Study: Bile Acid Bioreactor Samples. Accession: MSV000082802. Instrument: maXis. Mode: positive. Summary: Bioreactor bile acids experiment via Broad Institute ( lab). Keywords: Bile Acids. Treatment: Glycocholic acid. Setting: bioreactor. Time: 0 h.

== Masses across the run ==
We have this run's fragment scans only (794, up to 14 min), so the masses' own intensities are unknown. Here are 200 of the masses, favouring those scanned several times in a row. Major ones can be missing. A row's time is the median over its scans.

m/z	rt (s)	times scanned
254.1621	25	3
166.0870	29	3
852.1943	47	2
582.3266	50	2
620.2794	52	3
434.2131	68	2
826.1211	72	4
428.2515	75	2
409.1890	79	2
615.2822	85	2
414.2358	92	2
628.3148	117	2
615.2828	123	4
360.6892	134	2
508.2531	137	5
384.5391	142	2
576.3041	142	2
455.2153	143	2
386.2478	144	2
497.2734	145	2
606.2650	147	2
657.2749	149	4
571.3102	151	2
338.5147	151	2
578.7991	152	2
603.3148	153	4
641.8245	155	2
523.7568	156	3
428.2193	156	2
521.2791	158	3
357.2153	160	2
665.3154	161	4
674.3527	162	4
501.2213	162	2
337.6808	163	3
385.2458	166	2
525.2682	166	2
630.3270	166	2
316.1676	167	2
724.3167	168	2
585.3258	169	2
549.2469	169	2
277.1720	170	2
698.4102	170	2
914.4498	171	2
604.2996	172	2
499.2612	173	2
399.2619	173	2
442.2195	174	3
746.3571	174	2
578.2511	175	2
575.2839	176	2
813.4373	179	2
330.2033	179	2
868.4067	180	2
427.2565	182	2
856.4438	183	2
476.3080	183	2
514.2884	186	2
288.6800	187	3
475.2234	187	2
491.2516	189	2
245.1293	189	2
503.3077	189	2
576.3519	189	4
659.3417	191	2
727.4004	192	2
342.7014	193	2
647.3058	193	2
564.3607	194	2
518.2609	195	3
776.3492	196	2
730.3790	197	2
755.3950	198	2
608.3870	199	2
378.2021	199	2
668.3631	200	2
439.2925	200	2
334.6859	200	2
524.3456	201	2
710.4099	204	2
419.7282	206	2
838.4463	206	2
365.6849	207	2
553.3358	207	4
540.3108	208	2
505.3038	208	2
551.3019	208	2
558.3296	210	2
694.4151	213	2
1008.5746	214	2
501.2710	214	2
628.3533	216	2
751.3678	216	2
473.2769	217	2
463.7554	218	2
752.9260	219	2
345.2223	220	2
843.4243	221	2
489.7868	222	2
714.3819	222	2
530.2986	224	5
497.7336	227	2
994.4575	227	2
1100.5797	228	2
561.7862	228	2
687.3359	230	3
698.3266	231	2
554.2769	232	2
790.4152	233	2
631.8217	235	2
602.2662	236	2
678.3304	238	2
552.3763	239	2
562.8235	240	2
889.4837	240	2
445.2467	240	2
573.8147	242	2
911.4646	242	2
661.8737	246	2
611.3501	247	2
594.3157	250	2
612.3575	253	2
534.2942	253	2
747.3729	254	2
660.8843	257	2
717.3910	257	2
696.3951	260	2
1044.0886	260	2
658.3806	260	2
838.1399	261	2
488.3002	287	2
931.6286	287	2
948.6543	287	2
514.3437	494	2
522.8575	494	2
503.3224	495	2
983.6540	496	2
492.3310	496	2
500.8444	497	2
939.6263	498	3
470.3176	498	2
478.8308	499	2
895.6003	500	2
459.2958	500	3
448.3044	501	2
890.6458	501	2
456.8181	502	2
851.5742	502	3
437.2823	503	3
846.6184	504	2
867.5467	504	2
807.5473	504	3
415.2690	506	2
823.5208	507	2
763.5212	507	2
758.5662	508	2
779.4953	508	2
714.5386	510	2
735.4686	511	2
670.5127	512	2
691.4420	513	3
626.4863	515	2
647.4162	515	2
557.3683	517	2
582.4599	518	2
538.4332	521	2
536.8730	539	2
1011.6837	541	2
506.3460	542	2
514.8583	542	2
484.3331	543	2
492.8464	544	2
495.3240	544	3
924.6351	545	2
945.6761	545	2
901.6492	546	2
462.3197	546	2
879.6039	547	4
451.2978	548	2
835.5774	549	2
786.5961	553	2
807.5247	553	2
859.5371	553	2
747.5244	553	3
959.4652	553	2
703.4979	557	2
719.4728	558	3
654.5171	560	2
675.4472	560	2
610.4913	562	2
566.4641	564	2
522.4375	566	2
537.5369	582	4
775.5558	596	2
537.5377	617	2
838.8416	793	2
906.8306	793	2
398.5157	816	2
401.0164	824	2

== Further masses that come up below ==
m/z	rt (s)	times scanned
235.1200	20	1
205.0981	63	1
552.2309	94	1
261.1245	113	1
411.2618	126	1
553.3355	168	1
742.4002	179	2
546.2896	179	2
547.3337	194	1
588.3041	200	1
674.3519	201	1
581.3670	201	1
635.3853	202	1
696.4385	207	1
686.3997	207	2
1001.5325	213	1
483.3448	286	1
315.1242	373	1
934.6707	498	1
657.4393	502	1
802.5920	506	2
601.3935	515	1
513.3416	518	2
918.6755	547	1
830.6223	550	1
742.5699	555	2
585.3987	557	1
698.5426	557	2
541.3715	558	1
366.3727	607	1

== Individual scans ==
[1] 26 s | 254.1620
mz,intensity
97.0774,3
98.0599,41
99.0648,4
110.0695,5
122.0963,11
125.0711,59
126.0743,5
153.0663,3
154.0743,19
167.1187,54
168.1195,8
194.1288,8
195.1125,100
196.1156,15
Tentatively Verpacamide A, NC(N)=NCCCC1NC(=O)C2CCCN2C1=O or a related isomer (C11H19N5O2, [M+H]+). Estimated probability 0.67. Class: Carboxylic acids and derivatives.
Fragment ions: 195.1125 C10H15N2O2+ (loss of CH5N3) | 194.1288 C10H16N3O+ (loss of CH4N2O) | 167.1187 C9H15N2O+ (loss of C2H5N3O) | 125.0711 C6H9N2O+ | 122.0963 C8H12N+ | 110.0695 C5H8N3+ | 98.0599 C5H8NO+

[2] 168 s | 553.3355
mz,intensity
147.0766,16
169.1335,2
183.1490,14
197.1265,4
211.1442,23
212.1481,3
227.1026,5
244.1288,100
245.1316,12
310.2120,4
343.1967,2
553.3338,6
Tentatively CC(C)CC(N)C(=O)N1CCCC1C(=O)NC(C(=O)N1CCCC1C(=O)NC(CCC(N)=O)C(=O)O)C(C)C or a related isomer (C26H44N6O7, [M+H]+). Estimated probability 0.54.
Fragment ions: 553.3338 C26H45N6O7+ precursor | 244.1288 C10H18N3O4+ | 211.1442 C11H19N2O2+ | 183.1490 C10H19N2O+ | 147.0766 C5H11N2O3+

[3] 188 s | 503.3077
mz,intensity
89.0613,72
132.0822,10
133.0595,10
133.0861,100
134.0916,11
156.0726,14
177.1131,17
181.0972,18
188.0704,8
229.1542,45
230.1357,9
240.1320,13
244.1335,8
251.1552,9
[M+H]+ of C22H46O12, probably undecaethylene glycol, OCCOCCOCCOCCOCCOCCOCCOCCOCCOCCOCCO. Estimated probability 0.83. Class: Organooxygen compounds.
Structure candidates for C22H46O12 [M+H]+, most likely first: undecaethylene glycol, OCCOCCOCCOCCOCCOCCOCCOCCOCCOCCOCCO (0.83) | none of these (0.17)
Fragment ions: 177.1131 C8H17O4+ | 133.0861 C6H13O3+ | 89.0613 C4H9O2+

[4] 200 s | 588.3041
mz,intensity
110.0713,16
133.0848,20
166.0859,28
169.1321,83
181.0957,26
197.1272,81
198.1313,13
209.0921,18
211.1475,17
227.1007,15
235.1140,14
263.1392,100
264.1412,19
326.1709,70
Tentatively CC(C)C(NC(=O)C1CCCN1)C(=O)NC(CCC(=O)O)C(=O)N1CCCC1C(=O)NC(Cc1ccccc1)C(=O)O or a related isomer (C29H41N5O8, [M+H]+). Estimated probability 0.51.
Structure candidates for C29H41N5O8 [M+H]+, most likely first: CC(C)C(NC(=O)C1CCCN1)C(=O)NC(CCC(=O)O)C(=O)N1CCCC1C(=O)NC(Cc1ccccc1)C(=O)O (0.38) | CC(C)C(N)C(=O)N1CCCC1C(=O)NC(CCC(=O)O)C(=O)N1CCCC1C(=O)NC(Cc1ccccc1)C(=O)O (in silico) (0.04) | none of these (0.58)
Fragment ions: 326.1709 C15H24N3O5+ | 263.1392 C14H19N2O3+ | 235.1140 C17H15O+ | 211.1475 C16H19+ | 209.0921 C10H13N2O3+ | 197.1272 C10H17N2O2+ | 166.0859 C9H12NO2+ | 110.0713 C5H8N3+

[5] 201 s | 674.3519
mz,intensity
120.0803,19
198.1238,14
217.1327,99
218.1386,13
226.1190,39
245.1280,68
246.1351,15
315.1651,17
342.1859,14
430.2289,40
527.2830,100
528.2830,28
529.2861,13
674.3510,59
Likely CC(C)C(NC(=O)C(CO)NC(=O)C(CCC(N)=O)NC(=O)C1CCCN1C(=O)C1CCCN1C(=O)C(N)Cc1ccccc1)C(=O)O or a close isomer (C32H47N7O9, [M+H]+). Estimated probability 0.72. Class: Polypeptides.
Fragment ions: 674.3510 C32H48N7O9+ precursor | 245.1280 C14H17N2O2+ | 226.1190 C10H16N3O3+ | 217.1327 C13H17N2O+ | 198.1238 C9H16N3O2+ | 120.0803 C8H10N+

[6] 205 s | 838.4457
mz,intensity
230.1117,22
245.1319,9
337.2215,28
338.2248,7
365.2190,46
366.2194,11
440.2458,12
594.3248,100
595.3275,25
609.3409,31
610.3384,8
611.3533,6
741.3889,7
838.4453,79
Tentatively CCC(C)C(NC(=O)C1CCCN1C(=O)CNC(=O)C1CCCN1C(=O)C(Cc1ccccc1)NC(=O)C1CCCN1)C(=O)N1CCCC1C(=O)NC(CC(N)=O)C(=O)O or a related isomer (C41H59N9O10, [M+H]+). Estimated probability 0.51.

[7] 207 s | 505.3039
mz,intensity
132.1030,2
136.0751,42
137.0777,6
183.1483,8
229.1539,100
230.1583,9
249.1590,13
Tentatively CCC(C)C(NC(=O)C1CCCN1C(=O)C(NC(=O)C(N)Cc1ccc(O)cc1)C(C)CC)C(=O)O or a related isomer (C26H40N4O6, [M+H]+). Estimated probability 0.53. Class: Polypeptides.
Structure candidates for C26H40N4O6 [M+H]+, most likely first: CCC(C)C(NC(=O)C1CCCN1C(=O)C(NC(=O)C(N)Cc1ccc(O)cc1)C(C)CC)C(=O)O (0.38) | CCC(C)C(NC(=O)C1CCCN1C(=O)C(CC(C)C)NC(=O)C(N)Cc1ccc(O)cc1)C(=O)O (in silico) (0.03) | CCC(C)C(NC(=O)C(N)Cc1ccc(O)cc1)C(=O)N1CCCC1C(=O)NC(CC(C)C)C(=O)O (in silico) (0.03) | none of these (0.56)
Fragment ions: 249.1590 C14H21N2O2+ | 229.1539 C11H21N2O3+ | 183.1483 C10H19N2O+ | 136.0751 C8H10NO+

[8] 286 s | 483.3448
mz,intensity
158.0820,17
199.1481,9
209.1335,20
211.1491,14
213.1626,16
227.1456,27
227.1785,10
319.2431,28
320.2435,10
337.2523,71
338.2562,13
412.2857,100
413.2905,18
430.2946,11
Tentative: glycocholic acid (C26H43NO6, [M+NH4]+), CC(CCC(=O)NCC(=O)O)C1CCC2C3C(O)CC4CC(O)CCC4(C)C3CC(O)C12C, or a close isomer. (Lipids and lipid-like molecules / Steroids and steroid derivatives).
Fragment ions: 430.2946 C26H40NO4+ (loss of 2 H2O + NH3) | 412.2857 C26H38NO3+ | 319.2431 C24H31+ | 227.1785 C17H23+ | 227.1456 C16H19O+ | 213.1626 C16H21+ | 211.1491 C16H19+ | 209.1335 C16H17+ | 199.1481 C15H19+ | 158.0820 C7H12NO3+

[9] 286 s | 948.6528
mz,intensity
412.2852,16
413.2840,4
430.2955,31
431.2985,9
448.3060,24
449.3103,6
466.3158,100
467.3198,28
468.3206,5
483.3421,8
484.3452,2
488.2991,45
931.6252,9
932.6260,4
[2M+NH4]+ of C26H43NO6, probably glycocholic acid, CC(CCC(=O)NCC(=O)O)C1CCC2C3C(O)CC4CC(O)CCC4(C)C3CC(O)C12C. Estimated probability 0.82. Class: Steroids and steroid derivatives. Another ion of the same compound would help confirm this.
Fragment ions: 931.6252 C52H87N2O12+ (loss of NH3)

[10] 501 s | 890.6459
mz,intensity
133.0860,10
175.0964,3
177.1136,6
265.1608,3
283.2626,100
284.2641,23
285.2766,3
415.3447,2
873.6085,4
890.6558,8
Likely CCCCCCCCCCCCCCCC(=O)OCCOCCOCCOCCOCCOCCOCCOCCOCCOCCOCCOCCOCCOCCO or a close isomer (C44H88O16, [M+NH4]+). Estimated probability 0.71.
Fragment ions: 283.2626 C18H35O2+ | 177.1136 C8H17O4+ | 133.0860 C6H13O3+

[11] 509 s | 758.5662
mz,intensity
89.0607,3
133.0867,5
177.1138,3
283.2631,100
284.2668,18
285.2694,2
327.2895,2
Likely CCCCCCCCCCCCCCCC(=O)OCCOCCOCCOCCOCCOCCOCCOCCOCCOCCOCCO or a close isomer (C38H76O13, [M+NH4]+). Estimated probability 0.72. Class: Fatty Acyls.
Fragment ions: 283.2631 C18H35O2+ | 133.0867 C6H13O3+

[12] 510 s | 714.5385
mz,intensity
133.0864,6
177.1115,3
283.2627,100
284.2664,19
Likely CCCCCCCCCCCCCCCC(=O)OCCOCCOCCOCCOCCOCCOCCOCCOCCOCCO or a close isomer (C36H72O12, [M+NH4]+). Estimated probability 0.74. Class: Fatty Acyls.
Fragment ions: 283.2627 C18H35O2+ | 133.0864 C6H13O3+

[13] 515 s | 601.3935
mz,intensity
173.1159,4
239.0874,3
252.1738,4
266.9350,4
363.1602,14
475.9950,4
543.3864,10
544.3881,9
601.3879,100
Tentatively CCCCCCCCCCCCCCCC(=O)OCCOCCOCCOCCOCCOCCOCC(=O)O or a related isomer (C30H58O10, [M+Na]+). A better scan would help confirm this. Estimated probability 0.65.
Fragment ions: 601.3879 C30H58NaO10+ precursor | 363.1602 C14H28NaO9+ | 173.1159 C9H17O3+

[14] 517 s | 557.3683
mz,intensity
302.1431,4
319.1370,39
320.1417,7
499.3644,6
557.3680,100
Likely CCCCCCCCCCCCCCCC(=O)OCCOCCOCCOCCOCCOCC(=O)O or a close isomer (C28H54O9, [M+Na]+). Estimated probability 0.74.

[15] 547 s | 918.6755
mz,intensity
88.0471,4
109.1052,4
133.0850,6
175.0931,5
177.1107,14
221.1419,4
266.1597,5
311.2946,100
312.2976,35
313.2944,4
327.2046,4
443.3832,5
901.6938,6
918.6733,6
Tentatively CCCCCCCCCCCCCCCCCC(=O)OCCOCCOCCOCCOCCOCCOCCOCCOCCOCCOCCOCCOCCOCCO or a related isomer (C46H92O16, [M+NH4]+). Estimated probability 0.53.
Fragment ions: 918.6733 C46H96NO16+ precursor | 443.3832 C30H51O2+ | 311.2946 C20H39O2+ | 266.1597 C11H24NO6+ | 177.1107 C8H17O4+ | 133.0850 C6H13O3+

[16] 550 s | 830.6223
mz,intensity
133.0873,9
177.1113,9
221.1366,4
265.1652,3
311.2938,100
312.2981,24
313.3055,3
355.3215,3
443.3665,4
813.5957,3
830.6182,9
Likely CCCCCCCCCCCCCCCCCC(=O)OCCOCCOCCOCCOCCOCCOCCOCCOCCOCCOCCOCCO or a close isomer (C42H84O14, [M+NH4]+). Estimated probability 0.71. Class: Fatty Acyls.
Fragment ions: 830.6182 C42H88NO14+ precursor | 311.2938 C20H39O2+ | 177.1113 C8H17O4+ | 133.0873 C6H13O3+

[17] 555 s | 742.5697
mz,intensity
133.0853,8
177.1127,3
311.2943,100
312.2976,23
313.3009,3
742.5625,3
Tentatively CCCCCCCCCCCCCCCCCC(=O)OCCOCCOCCOCCOCCOCCOCCOCCOCCOCCO or a related isomer (C38H76O12, [M+NH4]+). Estimated probability 0.69. Class: Fatty Acyls.
Fragment ions: 742.5625 C38H80NO12+ precursor | 311.2943 C20H39O2+ | 133.0853 C6H13O3+

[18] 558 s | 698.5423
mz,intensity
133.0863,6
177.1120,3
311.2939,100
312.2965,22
Likely CCCCCCCCCCCCCCCCCC(=O)OCCOCCOCCOCCOCCOCCOCCOCCOCCO or a close isomer (C36H72O11, [M+NH4]+). Estimated probability 0.70. Class: Fatty Acyls.
Fragment ions: 311.2939 C20H39O2+ | 133.0863 C6H13O3+

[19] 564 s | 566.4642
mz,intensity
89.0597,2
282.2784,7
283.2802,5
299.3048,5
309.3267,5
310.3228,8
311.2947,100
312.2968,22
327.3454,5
Likely CCCCCCCCCCCCCCCCCC(=O)OCCOCCOCCOCCOCCOCCO or a close isomer (C30H60O8, [M+NH4]+). Estimated probability 0.70.
Fragment ions: 311.2947 C20H39O2+ | 282.2784 C18H36NO+

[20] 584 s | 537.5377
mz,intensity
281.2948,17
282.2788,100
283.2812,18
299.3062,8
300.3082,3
Tentatively N-[2-(hexadecanoylamino)ethyl]hexadecanamide, CCCCCCCCCCCCCCCC(=O)NCCNC(=O)CCCCCCCCCCCCCCC or a related isomer (C34H68N2O2, [M+H]+). Estimated probability 0.68. Class: Fatty Acyls.
Fragment ions: 299.3062 C18H39N2O+ | 282.2788 C18H36NO+ | 281.2948 C18H37N2+

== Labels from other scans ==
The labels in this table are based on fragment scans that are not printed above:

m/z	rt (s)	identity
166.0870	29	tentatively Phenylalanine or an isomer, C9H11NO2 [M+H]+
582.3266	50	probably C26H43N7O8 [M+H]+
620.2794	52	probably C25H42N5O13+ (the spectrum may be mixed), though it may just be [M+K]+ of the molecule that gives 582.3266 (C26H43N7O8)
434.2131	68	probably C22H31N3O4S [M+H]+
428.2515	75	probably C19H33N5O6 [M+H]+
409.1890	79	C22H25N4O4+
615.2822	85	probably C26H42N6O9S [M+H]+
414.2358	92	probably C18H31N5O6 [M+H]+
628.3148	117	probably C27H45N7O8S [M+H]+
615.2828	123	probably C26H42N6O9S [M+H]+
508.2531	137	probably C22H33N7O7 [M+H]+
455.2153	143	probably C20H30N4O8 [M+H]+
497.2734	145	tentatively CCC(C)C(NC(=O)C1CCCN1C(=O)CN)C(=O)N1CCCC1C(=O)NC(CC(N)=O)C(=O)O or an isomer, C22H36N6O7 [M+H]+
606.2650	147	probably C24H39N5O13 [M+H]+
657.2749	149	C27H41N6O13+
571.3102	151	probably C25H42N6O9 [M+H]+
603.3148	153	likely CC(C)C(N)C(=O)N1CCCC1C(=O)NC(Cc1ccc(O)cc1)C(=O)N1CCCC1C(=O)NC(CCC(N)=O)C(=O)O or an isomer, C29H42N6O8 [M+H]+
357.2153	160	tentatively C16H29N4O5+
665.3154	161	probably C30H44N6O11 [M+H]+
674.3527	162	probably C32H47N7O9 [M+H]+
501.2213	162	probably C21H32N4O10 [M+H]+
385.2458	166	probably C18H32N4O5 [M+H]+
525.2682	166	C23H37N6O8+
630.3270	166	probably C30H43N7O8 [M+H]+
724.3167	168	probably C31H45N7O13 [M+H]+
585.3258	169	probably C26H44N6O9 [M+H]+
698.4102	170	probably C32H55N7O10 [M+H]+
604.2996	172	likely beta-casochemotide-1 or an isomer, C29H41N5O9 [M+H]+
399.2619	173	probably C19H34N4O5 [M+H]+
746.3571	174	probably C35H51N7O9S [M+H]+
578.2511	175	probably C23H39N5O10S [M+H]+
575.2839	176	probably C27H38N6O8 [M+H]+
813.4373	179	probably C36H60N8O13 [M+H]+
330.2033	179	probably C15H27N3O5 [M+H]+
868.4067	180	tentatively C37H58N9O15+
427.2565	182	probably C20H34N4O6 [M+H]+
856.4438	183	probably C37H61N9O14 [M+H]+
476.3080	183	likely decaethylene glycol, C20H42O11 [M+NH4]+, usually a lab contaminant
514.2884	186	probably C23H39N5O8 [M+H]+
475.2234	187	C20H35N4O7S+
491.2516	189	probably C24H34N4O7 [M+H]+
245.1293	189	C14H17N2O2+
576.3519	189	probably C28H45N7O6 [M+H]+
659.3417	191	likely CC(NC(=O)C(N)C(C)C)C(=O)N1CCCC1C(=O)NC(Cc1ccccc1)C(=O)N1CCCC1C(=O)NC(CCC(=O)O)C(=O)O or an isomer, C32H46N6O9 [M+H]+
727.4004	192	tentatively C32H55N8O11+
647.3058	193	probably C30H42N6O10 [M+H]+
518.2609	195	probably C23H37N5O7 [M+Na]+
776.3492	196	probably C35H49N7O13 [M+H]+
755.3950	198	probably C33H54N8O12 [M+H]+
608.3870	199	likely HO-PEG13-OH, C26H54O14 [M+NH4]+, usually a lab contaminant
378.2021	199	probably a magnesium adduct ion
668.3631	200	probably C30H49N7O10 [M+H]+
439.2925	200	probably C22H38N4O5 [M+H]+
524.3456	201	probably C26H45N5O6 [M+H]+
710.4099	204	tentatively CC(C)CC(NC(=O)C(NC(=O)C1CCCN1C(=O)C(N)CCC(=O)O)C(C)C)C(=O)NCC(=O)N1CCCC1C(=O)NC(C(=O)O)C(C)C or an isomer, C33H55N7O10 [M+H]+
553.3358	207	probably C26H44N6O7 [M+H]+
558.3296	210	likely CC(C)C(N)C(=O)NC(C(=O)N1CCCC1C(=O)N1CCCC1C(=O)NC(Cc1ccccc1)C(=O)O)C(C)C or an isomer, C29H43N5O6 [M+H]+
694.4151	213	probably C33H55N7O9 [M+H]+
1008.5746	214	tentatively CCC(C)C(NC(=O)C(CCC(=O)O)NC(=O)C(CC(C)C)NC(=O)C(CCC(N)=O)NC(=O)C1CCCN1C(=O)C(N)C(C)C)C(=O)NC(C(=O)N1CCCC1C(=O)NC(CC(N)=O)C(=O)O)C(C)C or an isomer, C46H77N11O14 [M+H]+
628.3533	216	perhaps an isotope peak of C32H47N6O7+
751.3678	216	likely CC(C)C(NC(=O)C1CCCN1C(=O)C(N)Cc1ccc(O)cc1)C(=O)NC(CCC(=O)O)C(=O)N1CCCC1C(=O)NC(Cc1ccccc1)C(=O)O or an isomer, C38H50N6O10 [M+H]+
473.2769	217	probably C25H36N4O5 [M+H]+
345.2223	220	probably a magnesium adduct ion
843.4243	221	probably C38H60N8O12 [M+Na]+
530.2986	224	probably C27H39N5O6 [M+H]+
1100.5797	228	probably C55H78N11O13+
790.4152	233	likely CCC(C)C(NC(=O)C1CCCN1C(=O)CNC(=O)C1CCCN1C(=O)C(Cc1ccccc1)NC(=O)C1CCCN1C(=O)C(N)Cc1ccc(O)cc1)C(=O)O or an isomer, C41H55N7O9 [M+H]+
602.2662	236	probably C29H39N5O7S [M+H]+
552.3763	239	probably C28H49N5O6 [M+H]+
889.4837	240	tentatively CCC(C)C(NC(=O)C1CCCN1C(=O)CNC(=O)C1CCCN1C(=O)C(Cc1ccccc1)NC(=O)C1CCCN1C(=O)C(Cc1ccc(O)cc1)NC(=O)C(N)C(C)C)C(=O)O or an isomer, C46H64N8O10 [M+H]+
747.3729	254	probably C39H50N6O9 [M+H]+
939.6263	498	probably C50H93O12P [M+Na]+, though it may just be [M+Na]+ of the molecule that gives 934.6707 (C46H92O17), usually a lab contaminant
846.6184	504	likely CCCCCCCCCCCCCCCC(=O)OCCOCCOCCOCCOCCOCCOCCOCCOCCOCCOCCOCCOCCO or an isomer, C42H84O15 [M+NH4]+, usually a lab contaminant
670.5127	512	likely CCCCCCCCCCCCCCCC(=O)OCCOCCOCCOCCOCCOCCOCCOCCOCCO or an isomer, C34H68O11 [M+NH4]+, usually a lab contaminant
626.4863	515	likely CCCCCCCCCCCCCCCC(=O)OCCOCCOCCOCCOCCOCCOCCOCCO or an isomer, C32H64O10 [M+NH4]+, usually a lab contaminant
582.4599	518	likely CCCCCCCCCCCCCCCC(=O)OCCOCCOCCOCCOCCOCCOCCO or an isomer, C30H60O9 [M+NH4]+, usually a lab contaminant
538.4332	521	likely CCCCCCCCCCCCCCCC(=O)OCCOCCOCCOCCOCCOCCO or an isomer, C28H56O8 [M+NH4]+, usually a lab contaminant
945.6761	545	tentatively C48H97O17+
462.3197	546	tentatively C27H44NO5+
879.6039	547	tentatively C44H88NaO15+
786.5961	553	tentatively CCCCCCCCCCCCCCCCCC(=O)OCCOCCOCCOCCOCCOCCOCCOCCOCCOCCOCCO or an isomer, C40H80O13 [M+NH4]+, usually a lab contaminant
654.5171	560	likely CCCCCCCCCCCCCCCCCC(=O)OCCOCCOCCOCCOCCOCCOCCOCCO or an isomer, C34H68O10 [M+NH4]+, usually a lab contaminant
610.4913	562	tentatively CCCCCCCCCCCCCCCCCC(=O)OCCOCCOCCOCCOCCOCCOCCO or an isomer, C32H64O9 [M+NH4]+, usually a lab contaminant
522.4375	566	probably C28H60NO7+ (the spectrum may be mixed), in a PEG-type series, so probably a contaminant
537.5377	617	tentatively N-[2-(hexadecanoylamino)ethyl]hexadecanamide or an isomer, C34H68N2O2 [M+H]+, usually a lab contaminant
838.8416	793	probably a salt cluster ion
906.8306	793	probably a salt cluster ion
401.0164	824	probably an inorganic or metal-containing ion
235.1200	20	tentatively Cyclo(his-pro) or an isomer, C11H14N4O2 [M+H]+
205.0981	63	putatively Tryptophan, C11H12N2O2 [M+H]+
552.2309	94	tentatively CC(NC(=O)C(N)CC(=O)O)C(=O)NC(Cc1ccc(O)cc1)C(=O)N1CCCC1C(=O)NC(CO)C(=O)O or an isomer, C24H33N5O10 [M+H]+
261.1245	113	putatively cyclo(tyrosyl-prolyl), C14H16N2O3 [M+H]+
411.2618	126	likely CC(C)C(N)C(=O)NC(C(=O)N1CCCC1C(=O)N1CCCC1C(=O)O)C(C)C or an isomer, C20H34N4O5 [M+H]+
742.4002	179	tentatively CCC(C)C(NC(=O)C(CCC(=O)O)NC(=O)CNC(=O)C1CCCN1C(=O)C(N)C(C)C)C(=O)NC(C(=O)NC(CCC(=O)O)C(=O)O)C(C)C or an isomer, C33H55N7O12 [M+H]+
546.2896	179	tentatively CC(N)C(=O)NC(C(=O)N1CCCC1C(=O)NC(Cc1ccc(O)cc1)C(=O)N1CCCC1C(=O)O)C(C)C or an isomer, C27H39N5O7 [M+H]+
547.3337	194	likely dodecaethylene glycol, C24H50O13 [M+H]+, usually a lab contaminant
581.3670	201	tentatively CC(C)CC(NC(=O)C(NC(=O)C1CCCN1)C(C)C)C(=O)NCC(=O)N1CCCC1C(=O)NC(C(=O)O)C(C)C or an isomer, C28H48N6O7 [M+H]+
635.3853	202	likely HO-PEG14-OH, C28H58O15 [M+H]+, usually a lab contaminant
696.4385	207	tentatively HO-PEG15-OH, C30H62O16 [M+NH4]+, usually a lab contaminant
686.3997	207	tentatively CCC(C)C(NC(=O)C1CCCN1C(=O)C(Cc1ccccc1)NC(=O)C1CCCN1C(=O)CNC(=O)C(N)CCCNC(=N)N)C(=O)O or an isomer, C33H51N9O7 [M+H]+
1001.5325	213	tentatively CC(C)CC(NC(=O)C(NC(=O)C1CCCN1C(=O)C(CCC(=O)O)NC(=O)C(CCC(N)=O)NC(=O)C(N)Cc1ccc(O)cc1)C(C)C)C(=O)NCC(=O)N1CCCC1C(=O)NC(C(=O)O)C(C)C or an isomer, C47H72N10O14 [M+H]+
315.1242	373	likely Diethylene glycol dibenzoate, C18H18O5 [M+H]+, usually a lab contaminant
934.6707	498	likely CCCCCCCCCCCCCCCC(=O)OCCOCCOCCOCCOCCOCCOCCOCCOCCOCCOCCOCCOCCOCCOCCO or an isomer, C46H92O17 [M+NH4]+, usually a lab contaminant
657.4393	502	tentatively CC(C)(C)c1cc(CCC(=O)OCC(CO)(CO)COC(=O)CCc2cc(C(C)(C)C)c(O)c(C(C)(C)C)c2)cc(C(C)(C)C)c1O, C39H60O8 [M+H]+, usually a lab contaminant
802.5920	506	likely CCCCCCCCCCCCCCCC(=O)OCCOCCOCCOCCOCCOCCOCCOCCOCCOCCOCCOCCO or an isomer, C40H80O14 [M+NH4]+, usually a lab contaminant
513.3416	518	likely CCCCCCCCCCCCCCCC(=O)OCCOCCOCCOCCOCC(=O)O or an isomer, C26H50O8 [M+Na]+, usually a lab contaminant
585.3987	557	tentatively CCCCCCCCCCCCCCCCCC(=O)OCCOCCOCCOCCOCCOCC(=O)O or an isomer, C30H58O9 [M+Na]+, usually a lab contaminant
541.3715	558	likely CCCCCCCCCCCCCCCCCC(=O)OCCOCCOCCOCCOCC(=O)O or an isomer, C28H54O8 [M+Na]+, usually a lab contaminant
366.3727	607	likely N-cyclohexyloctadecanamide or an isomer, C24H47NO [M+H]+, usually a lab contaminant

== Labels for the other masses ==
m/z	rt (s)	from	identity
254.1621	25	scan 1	tentatively Verpacamide A or an isomer, C11H19N5O2 [M+H]+
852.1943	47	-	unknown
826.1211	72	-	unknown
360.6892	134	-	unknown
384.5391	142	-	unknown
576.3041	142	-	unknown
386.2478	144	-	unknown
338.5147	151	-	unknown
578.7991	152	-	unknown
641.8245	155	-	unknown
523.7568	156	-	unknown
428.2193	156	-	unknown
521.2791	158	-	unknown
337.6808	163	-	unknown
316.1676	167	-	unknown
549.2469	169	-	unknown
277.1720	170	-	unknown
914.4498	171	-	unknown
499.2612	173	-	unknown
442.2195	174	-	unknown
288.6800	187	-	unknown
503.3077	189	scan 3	likely undecaethylene glycol, C22H46O12 [M+H]+, usually a lab contaminant
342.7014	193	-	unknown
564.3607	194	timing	probably [M+NH4]+ of the molecule that gives 547.3337 (likely dodecaethylene glycol), usually a lab contaminant
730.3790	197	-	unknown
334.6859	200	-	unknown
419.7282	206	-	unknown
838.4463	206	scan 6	tentatively CCC(C)C(NC(=O)C1CCCN1C(=O)CNC(=O)C1CCCN1C(=O)C(Cc1ccccc1)NC(=O)C1CCCN1)C(=O)N1CCCC1C(=O)NC(CC(N)=O)C(=O)O or an isomer, C41H59N9O10 [M+H]+
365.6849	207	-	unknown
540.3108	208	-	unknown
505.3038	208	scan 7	tentatively CCC(C)C(NC(=O)C1CCCN1C(=O)C(NC(=O)C(N)Cc1ccc(O)cc1)C(C)CC)C(=O)O or an isomer, C26H40N4O6 [M+H]+
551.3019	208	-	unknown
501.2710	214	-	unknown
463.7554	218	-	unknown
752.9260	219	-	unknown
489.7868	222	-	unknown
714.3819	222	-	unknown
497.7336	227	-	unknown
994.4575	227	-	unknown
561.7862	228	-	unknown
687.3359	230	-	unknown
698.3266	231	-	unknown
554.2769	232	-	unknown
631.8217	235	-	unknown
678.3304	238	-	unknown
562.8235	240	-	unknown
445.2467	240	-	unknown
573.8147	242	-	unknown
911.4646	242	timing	probably [M+Na]+ of the molecule that gives 889.4837 (C46H64N8O10)
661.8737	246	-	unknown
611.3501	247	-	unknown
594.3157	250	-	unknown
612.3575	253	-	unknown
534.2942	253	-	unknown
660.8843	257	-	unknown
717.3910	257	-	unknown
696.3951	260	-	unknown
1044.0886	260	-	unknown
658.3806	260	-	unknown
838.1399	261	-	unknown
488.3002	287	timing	probably [M+Na]+ of the molecule that gives 948.6543 (likely glycocholic acid)
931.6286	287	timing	probably [2M+H]+ of the molecule that gives 948.6543 (likely glycocholic acid)
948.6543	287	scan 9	likely glycocholic acid, C26H43NO6 [2M+NH4]+
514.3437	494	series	likely an ethoxylated polymer, one of a series 44.026 Da apart in neutral mass
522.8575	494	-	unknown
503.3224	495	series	likely an ethoxylated polymer, one of a series 44.026 Da apart in neutral mass
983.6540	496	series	likely an ethoxylated polymer, one of a series 44.026 Da apart in neutral mass
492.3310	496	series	likely an ethoxylated polymer, one of a series 44.026 Da apart in neutral mass
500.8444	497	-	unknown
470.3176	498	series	likely an ethoxylated polymer, one of a series 44.026 Da apart in neutral mass
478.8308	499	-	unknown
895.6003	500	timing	probably [M+Na]+ of the molecule that gives 890.6458 (C44H88O16), usually a lab contaminant
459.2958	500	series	likely an ethoxylated polymer, one of a series 44.026 Da apart in neutral mass
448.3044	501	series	likely an ethoxylated polymer, one of a series 44.026 Da apart in neutral mass
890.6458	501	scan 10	likely CCCCCCCCCCCCCCCC(=O)OCCOCCOCCOCCOCCOCCOCCOCCOCCOCCOCCOCCOCCOCCO or an isomer, C44H88O16 [M+NH4]+, usually a lab contaminant
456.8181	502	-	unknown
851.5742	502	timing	probably [M+Na]+ of the molecule that gives 846.6184 (C42H84O15), usually a lab contaminant
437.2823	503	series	likely an ethoxylated polymer, one of a series 44.026 Da apart in neutral mass
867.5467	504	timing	probably [M+K]+ of the molecule that gives 846.6184 (C42H84O15), usually a lab contaminant
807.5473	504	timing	probably [M+Na]+ of the molecule that gives 802.5920 (C40H80O14), usually a lab contaminant
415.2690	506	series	likely an ethoxylated polymer, one of a series 44.026 Da apart in neutral mass
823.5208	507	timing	probably [M+K]+ of the molecule that gives 802.5920 (C40H80O14), usually a lab contaminant
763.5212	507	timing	probably [M+Na]+ of the molecule that gives 758.5662 (C38H76O13), usually a lab contaminant
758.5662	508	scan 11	likely CCCCCCCCCCCCCCCC(=O)OCCOCCOCCOCCOCCOCCOCCOCCOCCOCCOCCO or an isomer, C38H76O13 [M+NH4]+, usually a lab contaminant
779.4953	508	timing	probably [M+K]+ of the molecule that gives 758.5662 (C38H76O13), usually a lab contaminant
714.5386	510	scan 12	likely CCCCCCCCCCCCCCCC(=O)OCCOCCOCCOCCOCCOCCOCCOCCOCCOCCO or an isomer, C36H72O12 [M+NH4]+, usually a lab contaminant
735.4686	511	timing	probably [M+K]+ of the molecule that gives 714.5386 (C36H72O12), usually a lab contaminant
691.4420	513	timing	probably [M+K]+ of the molecule that gives 670.5127 (C34H68O11), usually a lab contaminant
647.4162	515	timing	probably [M+K]+ of the molecule that gives 626.4863 (C32H64O10), usually a lab contaminant
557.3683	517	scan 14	likely CCCCCCCCCCCCCCCC(=O)OCCOCCOCCOCCOCCOCC(=O)O or an isomer, C28H54O9 [M+Na]+, usually a lab contaminant
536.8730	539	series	likely an ethoxylated polymer, one of a series 44.026 Da apart in neutral mass
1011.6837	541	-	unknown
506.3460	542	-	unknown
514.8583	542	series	likely an ethoxylated polymer, one of a series 44.026 Da apart in neutral mass
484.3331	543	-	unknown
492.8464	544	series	likely an ethoxylated polymer, one of a series 44.026 Da apart in neutral mass
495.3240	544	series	likely an ethoxylated polymer, one of a series 44.026 Da apart in neutral mass
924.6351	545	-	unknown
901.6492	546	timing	probably [M+H]+ of the molecule that gives 918.6755 (C46H92O16), usually a lab contaminant
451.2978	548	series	likely an ethoxylated polymer, one of a series 44.026 Da apart in neutral mass
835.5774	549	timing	probably [M+Na]+ of the molecule that gives 830.6223 (C42H84O14), usually a lab contaminant
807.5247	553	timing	probably [M+K]+ of the molecule that gives 786.5961 (C40H80O13), usually a lab contaminant
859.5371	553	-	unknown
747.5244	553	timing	probably [M+Na]+ of the molecule that gives 742.5699 (C38H76O12), usually a lab contaminant
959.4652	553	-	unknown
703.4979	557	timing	probably [M+Na]+ of the molecule that gives 698.5426 (C36H72O11), usually a lab contaminant
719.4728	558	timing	probably [M+K]+ of the molecule that gives 698.5426 (C36H72O11), usually a lab contaminant
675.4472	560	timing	probably [M+K]+ of the molecule that gives 654.5171 (C34H68O10), usually a lab contaminant
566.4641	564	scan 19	likely CCCCCCCCCCCCCCCCCC(=O)OCCOCCOCCOCCOCCOCCO or an isomer, C30H60O8 [M+NH4]+, usually a lab contaminant
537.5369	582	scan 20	tentatively N-[2-(hexadecanoylamino)ethyl]hexadecanamide or an isomer, C34H68N2O2 [M+H]+, usually a lab contaminant
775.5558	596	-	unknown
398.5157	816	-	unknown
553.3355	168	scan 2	tentatively CC(C)CC(N)C(=O)N1CCCC1C(=O)NC(C(=O)N1CCCC1C(=O)NC(CCC(N)=O)C(=O)O)C(C)C or an isomer, C26H44N6O7 [M+H]+
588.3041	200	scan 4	tentatively CC(C)C(NC(=O)C1CCCN1)C(=O)NC(CCC(=O)O)C(=O)N1CCCC1C(=O)NC(Cc1ccccc1)C(=O)O or an isomer, C29H41N5O8 [M+H]+
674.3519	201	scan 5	likely CC(C)C(NC(=O)C(CO)NC(=O)C(CCC(N)=O)NC(=O)C1CCCN1C(=O)C1CCCN1C(=O)C(N)Cc1ccccc1)C(=O)O or an isomer, C32H47N7O9 [M+H]+
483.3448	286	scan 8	tentatively glycocholic acid or an isomer, C26H43NO6 [M+NH4]+
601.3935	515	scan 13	tentatively CCCCCCCCCCCCCCCC(=O)OCCOCCOCCOCCOCCOCCOCC(=O)O or an isomer, C30H58O10 [M+Na]+, usually a lab contaminant
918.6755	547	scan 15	tentatively CCCCCCCCCCCCCCCCCC(=O)OCCOCCOCCOCCOCCOCCOCCOCCOCCOCCOCCOCCOCCOCCO or an isomer, C46H92O16 [M+NH4]+, usually a lab contaminant
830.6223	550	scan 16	likely CCCCCCCCCCCCCCCCCC(=O)OCCOCCOCCOCCOCCOCCOCCOCCOCCOCCOCCOCCO or an isomer, C42H84O14 [M+NH4]+, usually a lab contaminant
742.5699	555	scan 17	tentatively CCCCCCCCCCCCCCCCCC(=O)OCCOCCOCCOCCOCCOCCOCCOCCOCCOCCO or an isomer, C38H76O12 [M+NH4]+, usually a lab contaminant
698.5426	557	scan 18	likely CCCCCCCCCCCCCCCCCC(=O)OCCOCCOCCOCCOCCOCCOCCOCCOCCO or an isomer, C36H72O11 [M+NH4]+, usually a lab contaminant

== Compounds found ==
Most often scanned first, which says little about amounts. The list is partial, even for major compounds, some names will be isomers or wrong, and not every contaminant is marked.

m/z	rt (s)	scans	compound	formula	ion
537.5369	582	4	tentatively N-[2-(hexadecanoylamino)ethyl]hexadecanamide or an isomer, usually a lab contaminant	C34H68N2O2	[M+H]+
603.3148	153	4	likely CC(C)C(N)C(=O)N1CCCC1C(=O)NC(Cc1ccc(O)cc1)C(=O)N1CCCC1C(=O)NC(CCC(N)=O)C(=O)O or an isomer	C29H42N6O8	[M+H]+
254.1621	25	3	tentatively Verpacamide A or an isomer	C11H19N5O2	[M+H]+
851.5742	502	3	likely CCCCCCCCCCCCCCCC(=O)OCCOCCOCCOCCOCCOCCOCCOCCOCCOCCOCCOCCOCCO or an isomer, usually a lab contaminant	C42H84O15	probably [M+Na]+
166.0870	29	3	tentatively Phenylalanine or an isomer	C9H11NO2	[M+H]+
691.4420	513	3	likely CCCCCCCCCCCCCCCC(=O)OCCOCCOCCOCCOCCOCCOCCOCCOCCO or an isomer, usually a lab contaminant	C34H68O11	probably [M+K]+
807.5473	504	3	likely CCCCCCCCCCCCCCCC(=O)OCCOCCOCCOCCOCCOCCOCCOCCOCCOCCOCCOCCO or an isomer, usually a lab contaminant	C40H80O14	probably [M+Na]+
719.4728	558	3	likely CCCCCCCCCCCCCCCCCC(=O)OCCOCCOCCOCCOCCOCCOCCOCCOCCO or an isomer, usually a lab contaminant	C36H72O11	probably [M+K]+
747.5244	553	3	tentatively CCCCCCCCCCCCCCCCCC(=O)OCCOCCOCCOCCOCCOCCOCCOCCOCCOCCO or an isomer, usually a lab contaminant	C38H76O12	probably [M+Na]+
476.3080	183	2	likely decaethylene glycol, usually a lab contaminant	C20H42O11	[M+NH4]+
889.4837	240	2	tentatively CCC(C)C(NC(=O)C1CCCN1C(=O)CNC(=O)C1CCCN1C(=O)C(Cc1ccccc1)NC(=O)C1CCCN1C(=O)C(Cc1ccc(O)cc1)NC(=O)C(N)C(C)C)C(=O)O or an isomer	C46H64N8O10	[M+H]+
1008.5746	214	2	tentatively CCC(C)C(NC(=O)C(CCC(=O)O)NC(=O)C(CC(C)C)NC(=O)C(CCC(N)=O)NC(=O)C1CCCN1C(=O)C(N)C(C)C)C(=O)NC(C(=O)N1CCCC1C(=O)NC(CC(N)=O)C(=O)O)C(C)C or an isomer	C46H77N11O14	[M+H]+
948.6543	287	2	likely glycocholic acid	C26H43NO6	[2M+NH4]+
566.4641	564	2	likely CCCCCCCCCCCCCCCCCC(=O)OCCOCCOCCOCCOCCOCCO or an isomer, usually a lab contaminant	C30H60O8	[M+NH4]+
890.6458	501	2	likely CCCCCCCCCCCCCCCC(=O)OCCOCCOCCOCCOCCOCCOCCOCCOCCOCCOCCOCCOCCOCCO or an isomer, usually a lab contaminant	C44H88O16	[M+NH4]+
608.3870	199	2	likely HO-PEG13-OH, usually a lab contaminant	C26H54O14	[M+NH4]+
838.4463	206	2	tentatively CCC(C)C(NC(=O)C1CCCN1C(=O)CNC(=O)C1CCCN1C(=O)C(Cc1ccccc1)NC(=O)C1CCCN1)C(=O)N1CCCC1C(=O)NC(CC(N)=O)C(=O)O or an isomer	C41H59N9O10	[M+H]+
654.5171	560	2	likely CCCCCCCCCCCCCCCCCC(=O)OCCOCCOCCOCCOCCOCCOCCOCCO or an isomer, usually a lab contaminant	C34H68O10	[M+NH4]+
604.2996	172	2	likely beta-casochemotide-1 or an isomer	C29H41N5O9	[M+H]+
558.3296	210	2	likely CC(C)C(N)C(=O)NC(C(=O)N1CCCC1C(=O)N1CCCC1C(=O)NC(Cc1ccccc1)C(=O)O)C(C)C or an isomer	C29H43N5O6	[M+H]+
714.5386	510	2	likely CCCCCCCCCCCCCCCC(=O)OCCOCCOCCOCCOCCOCCOCCOCCOCCOCCO or an isomer, usually a lab contaminant	C36H72O12	[M+NH4]+
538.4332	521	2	likely CCCCCCCCCCCCCCCC(=O)OCCOCCOCCOCCOCCOCCO or an isomer, usually a lab contaminant	C28H56O8	[M+NH4]+
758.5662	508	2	likely CCCCCCCCCCCCCCCC(=O)OCCOCCOCCOCCOCCOCCOCCOCCOCCOCCOCCO or an isomer, usually a lab contaminant	C38H76O13	[M+NH4]+
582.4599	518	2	likely CCCCCCCCCCCCCCCC(=O)OCCOCCOCCOCCOCCOCCOCCO or an isomer, usually a lab contaminant	C30H60O9	[M+NH4]+
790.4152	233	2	likely CCC(C)C(NC(=O)C1CCCN1C(=O)CNC(=O)C1CCCN1C(=O)C(Cc1ccccc1)NC(=O)C1CCCN1C(=O)C(N)Cc1ccc(O)cc1)C(=O)O or an isomer	C41H55N7O9	[M+H]+
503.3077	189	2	likely undecaethylene glycol, usually a lab contaminant	C22H46O12	[M+H]+
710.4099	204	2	tentatively CC(C)CC(NC(=O)C(NC(=O)C1CCCN1C(=O)C(N)CCC(=O)O)C(C)C)C(=O)NCC(=O)N1CCCC1C(=O)NC(C(=O)O)C(C)C or an isomer	C33H55N7O10	[M+H]+
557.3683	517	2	likely CCCCCCCCCCCCCCCC(=O)OCCOCCOCCOCCOCCOCC(=O)O or an isomer, usually a lab contaminant	C28H54O9	[M+Na]+
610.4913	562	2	tentatively CCCCCCCCCCCCCCCCCC(=O)OCCOCCOCCOCCOCCOCCOCCO or an isomer, usually a lab contaminant	C32H64O9	[M+NH4]+
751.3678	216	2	likely CC(C)C(NC(=O)C1CCCN1C(=O)C(N)Cc1ccc(O)cc1)C(=O)NC(CCC(=O)O)C(=O)N1CCCC1C(=O)NC(Cc1ccccc1)C(=O)O or an isomer	C38H50N6O10	[M+H]+
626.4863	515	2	likely CCCCCCCCCCCCCCCC(=O)OCCOCCOCCOCCOCCOCCOCCOCCO or an isomer, usually a lab contaminant	C32H64O10	[M+NH4]+
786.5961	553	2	tentatively CCCCCCCCCCCCCCCCCC(=O)OCCOCCOCCOCCOCCOCCOCCOCCOCCOCCOCCO or an isomer, usually a lab contaminant	C40H80O13	[M+NH4]+
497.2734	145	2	tentatively CCC(C)C(NC(=O)C1CCCN1C(=O)CN)C(=O)N1CCCC1C(=O)NC(CC(N)=O)C(=O)O or an isomer	C22H36N6O7	[M+H]+
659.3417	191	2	likely CC(NC(=O)C(N)C(C)C)C(=O)N1CCCC1C(=O)NC(Cc1ccccc1)C(=O)N1CCCC1C(=O)NC(CCC(=O)O)C(=O)O or an isomer	C32H46N6O9	[M+H]+
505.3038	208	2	tentatively CCC(C)C(NC(=O)C1CCCN1C(=O)C(NC(=O)C(N)Cc1ccc(O)cc1)C(C)CC)C(=O)O or an isomer	C26H40N4O6	[M+H]+
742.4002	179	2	tentatively CCC(C)C(NC(=O)C(CCC(=O)O)NC(=O)CNC(=O)C1CCCN1C(=O)C(N)C(C)C)C(=O)NC(C(=O)NC(CCC(=O)O)C(=O)O)C(C)C or an isomer	C33H55N7O12	[M+H]+
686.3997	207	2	tentatively CCC(C)C(NC(=O)C1CCCN1C(=O)C(Cc1ccccc1)NC(=O)C1CCCN1C(=O)CNC(=O)C(N)CCCNC(=N)N)C(=O)O or an isomer	C33H51N9O7	[M+H]+
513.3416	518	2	likely CCCCCCCCCCCCCCCC(=O)OCCOCCOCCOCCOCC(=O)O or an isomer, usually a lab contaminant	C26H50O8	[M+Na]+
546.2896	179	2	tentatively CC(N)C(=O)NC(C(=O)N1CCCC1C(=O)NC(Cc1ccc(O)cc1)C(=O)N1CCCC1C(=O)O)C(C)C or an isomer	C27H39N5O7	[M+H]+
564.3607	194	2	likely dodecaethylene glycol, usually a lab contaminant	C24H50O13	probably [M+NH4]+
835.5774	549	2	likely CCCCCCCCCCCCCCCCCC(=O)OCCOCCOCCOCCOCCOCCOCCOCCOCCOCCOCCOCCO or an isomer, usually a lab contaminant	C42H84O14	probably [M+Na]+
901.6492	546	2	tentatively CCCCCCCCCCCCCCCCCC(=O)OCCOCCOCCOCCOCCOCCOCCOCCOCCOCCOCCOCCOCCOCCO or an isomer, usually a lab contaminant	C46H92O16	probably [M+H]+
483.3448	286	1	tentatively glycocholic acid or an isomer	C26H43NO6	[M+NH4]+
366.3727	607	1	likely N-cyclohexyloctadecanamide or an isomer, usually a lab contaminant	C24H47NO	[M+H]+
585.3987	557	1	tentatively CCCCCCCCCCCCCCCCCC(=O)OCCOCCOCCOCCOCCOCC(=O)O or an isomer, usually a lab contaminant	C30H58O9	[M+Na]+
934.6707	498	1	likely CCCCCCCCCCCCCCCC(=O)OCCOCCOCCOCCOCCOCCOCCOCCOCCOCCOCCOCCOCCOCCOCCO or an isomer, usually a lab contaminant	C46H92O17	[M+NH4]+
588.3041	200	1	tentatively CC(C)C(NC(=O)C1CCCN1)C(=O)NC(CCC(=O)O)C(=O)N1CCCC1C(=O)NC(Cc1ccccc1)C(=O)O or an isomer	C29H41N5O8	[M+H]+
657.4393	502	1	tentatively CC(C)(C)c1cc(CCC(=O)OCC(CO)(CO)COC(=O)CCc2cc(C(C)(C)C)c(O)c(C(C)(C)C)c2)cc(C(C)(C)C)c1O, usually a lab contaminant	C39H60O8	[M+H]+
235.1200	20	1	tentatively Cyclo(his-pro) or an isomer	C11H14N4O2	[M+H]+
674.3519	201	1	likely CC(C)C(NC(=O)C(CO)NC(=O)C(CCC(N)=O)NC(=O)C1CCCN1C(=O)C1CCCN1C(=O)C(N)Cc1ccccc1)C(=O)O or an isomer	C32H47N7O9	[M+H]+
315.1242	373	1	likely Diethylene glycol dibenzoate, usually a lab contaminant	C18H18O5	[M+H]+
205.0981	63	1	putatively Tryptophan	C11H12N2O2	[M+H]+
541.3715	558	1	likely CCCCCCCCCCCCCCCCCC(=O)OCCOCCOCCOCCOCC(=O)O or an isomer, usually a lab contaminant	C28H54O8	[M+Na]+
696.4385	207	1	tentatively HO-PEG15-OH, usually a lab contaminant	C30H62O16	[M+NH4]+
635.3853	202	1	likely HO-PEG14-OH, usually a lab contaminant	C28H58O15	[M+H]+
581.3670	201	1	tentatively CC(C)CC(NC(=O)C(NC(=O)C1CCCN1)C(C)C)C(=O)NCC(=O)N1CCCC1C(=O)NC(C(=O)O)C(C)C or an isomer	C28H48N6O7	[M+H]+
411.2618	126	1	likely CC(C)C(N)C(=O)NC(C(=O)N1CCCC1C(=O)N1CCCC1C(=O)O)C(C)C or an isomer	C20H34N4O5	[M+H]+
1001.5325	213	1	tentatively CC(C)CC(NC(=O)C(NC(=O)C1CCCN1C(=O)C(CCC(=O)O)NC(=O)C(CCC(N)=O)NC(=O)C(N)Cc1ccc(O)cc1)C(C)C)C(=O)NCC(=O)N1CCCC1C(=O)NC(C(=O)O)C(C)C or an isomer	C47H72N10O14	[M+H]+
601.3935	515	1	tentatively CCCCCCCCCCCCCCCC(=O)OCCOCCOCCOCCOCCOCCOCC(=O)O or an isomer, usually a lab contaminant	C30H58O10	[M+Na]+
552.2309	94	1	tentatively CC(NC(=O)C(N)CC(=O)O)C(=O)NC(Cc1ccc(O)cc1)C(=O)N1CCCC1C(=O)NC(CO)C(=O)O or an isomer	C24H33N5O10	[M+H]+
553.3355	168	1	tentatively CC(C)CC(N)C(=O)N1CCCC1C(=O)NC(C(=O)N1CCCC1C(=O)NC(CCC(N)=O)C(=O)O)C(C)C or an isomer	C26H44N6O7	[M+H]+
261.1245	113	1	putatively cyclo(tyrosyl-prolyl)	C14H16N2O3	[M+H]+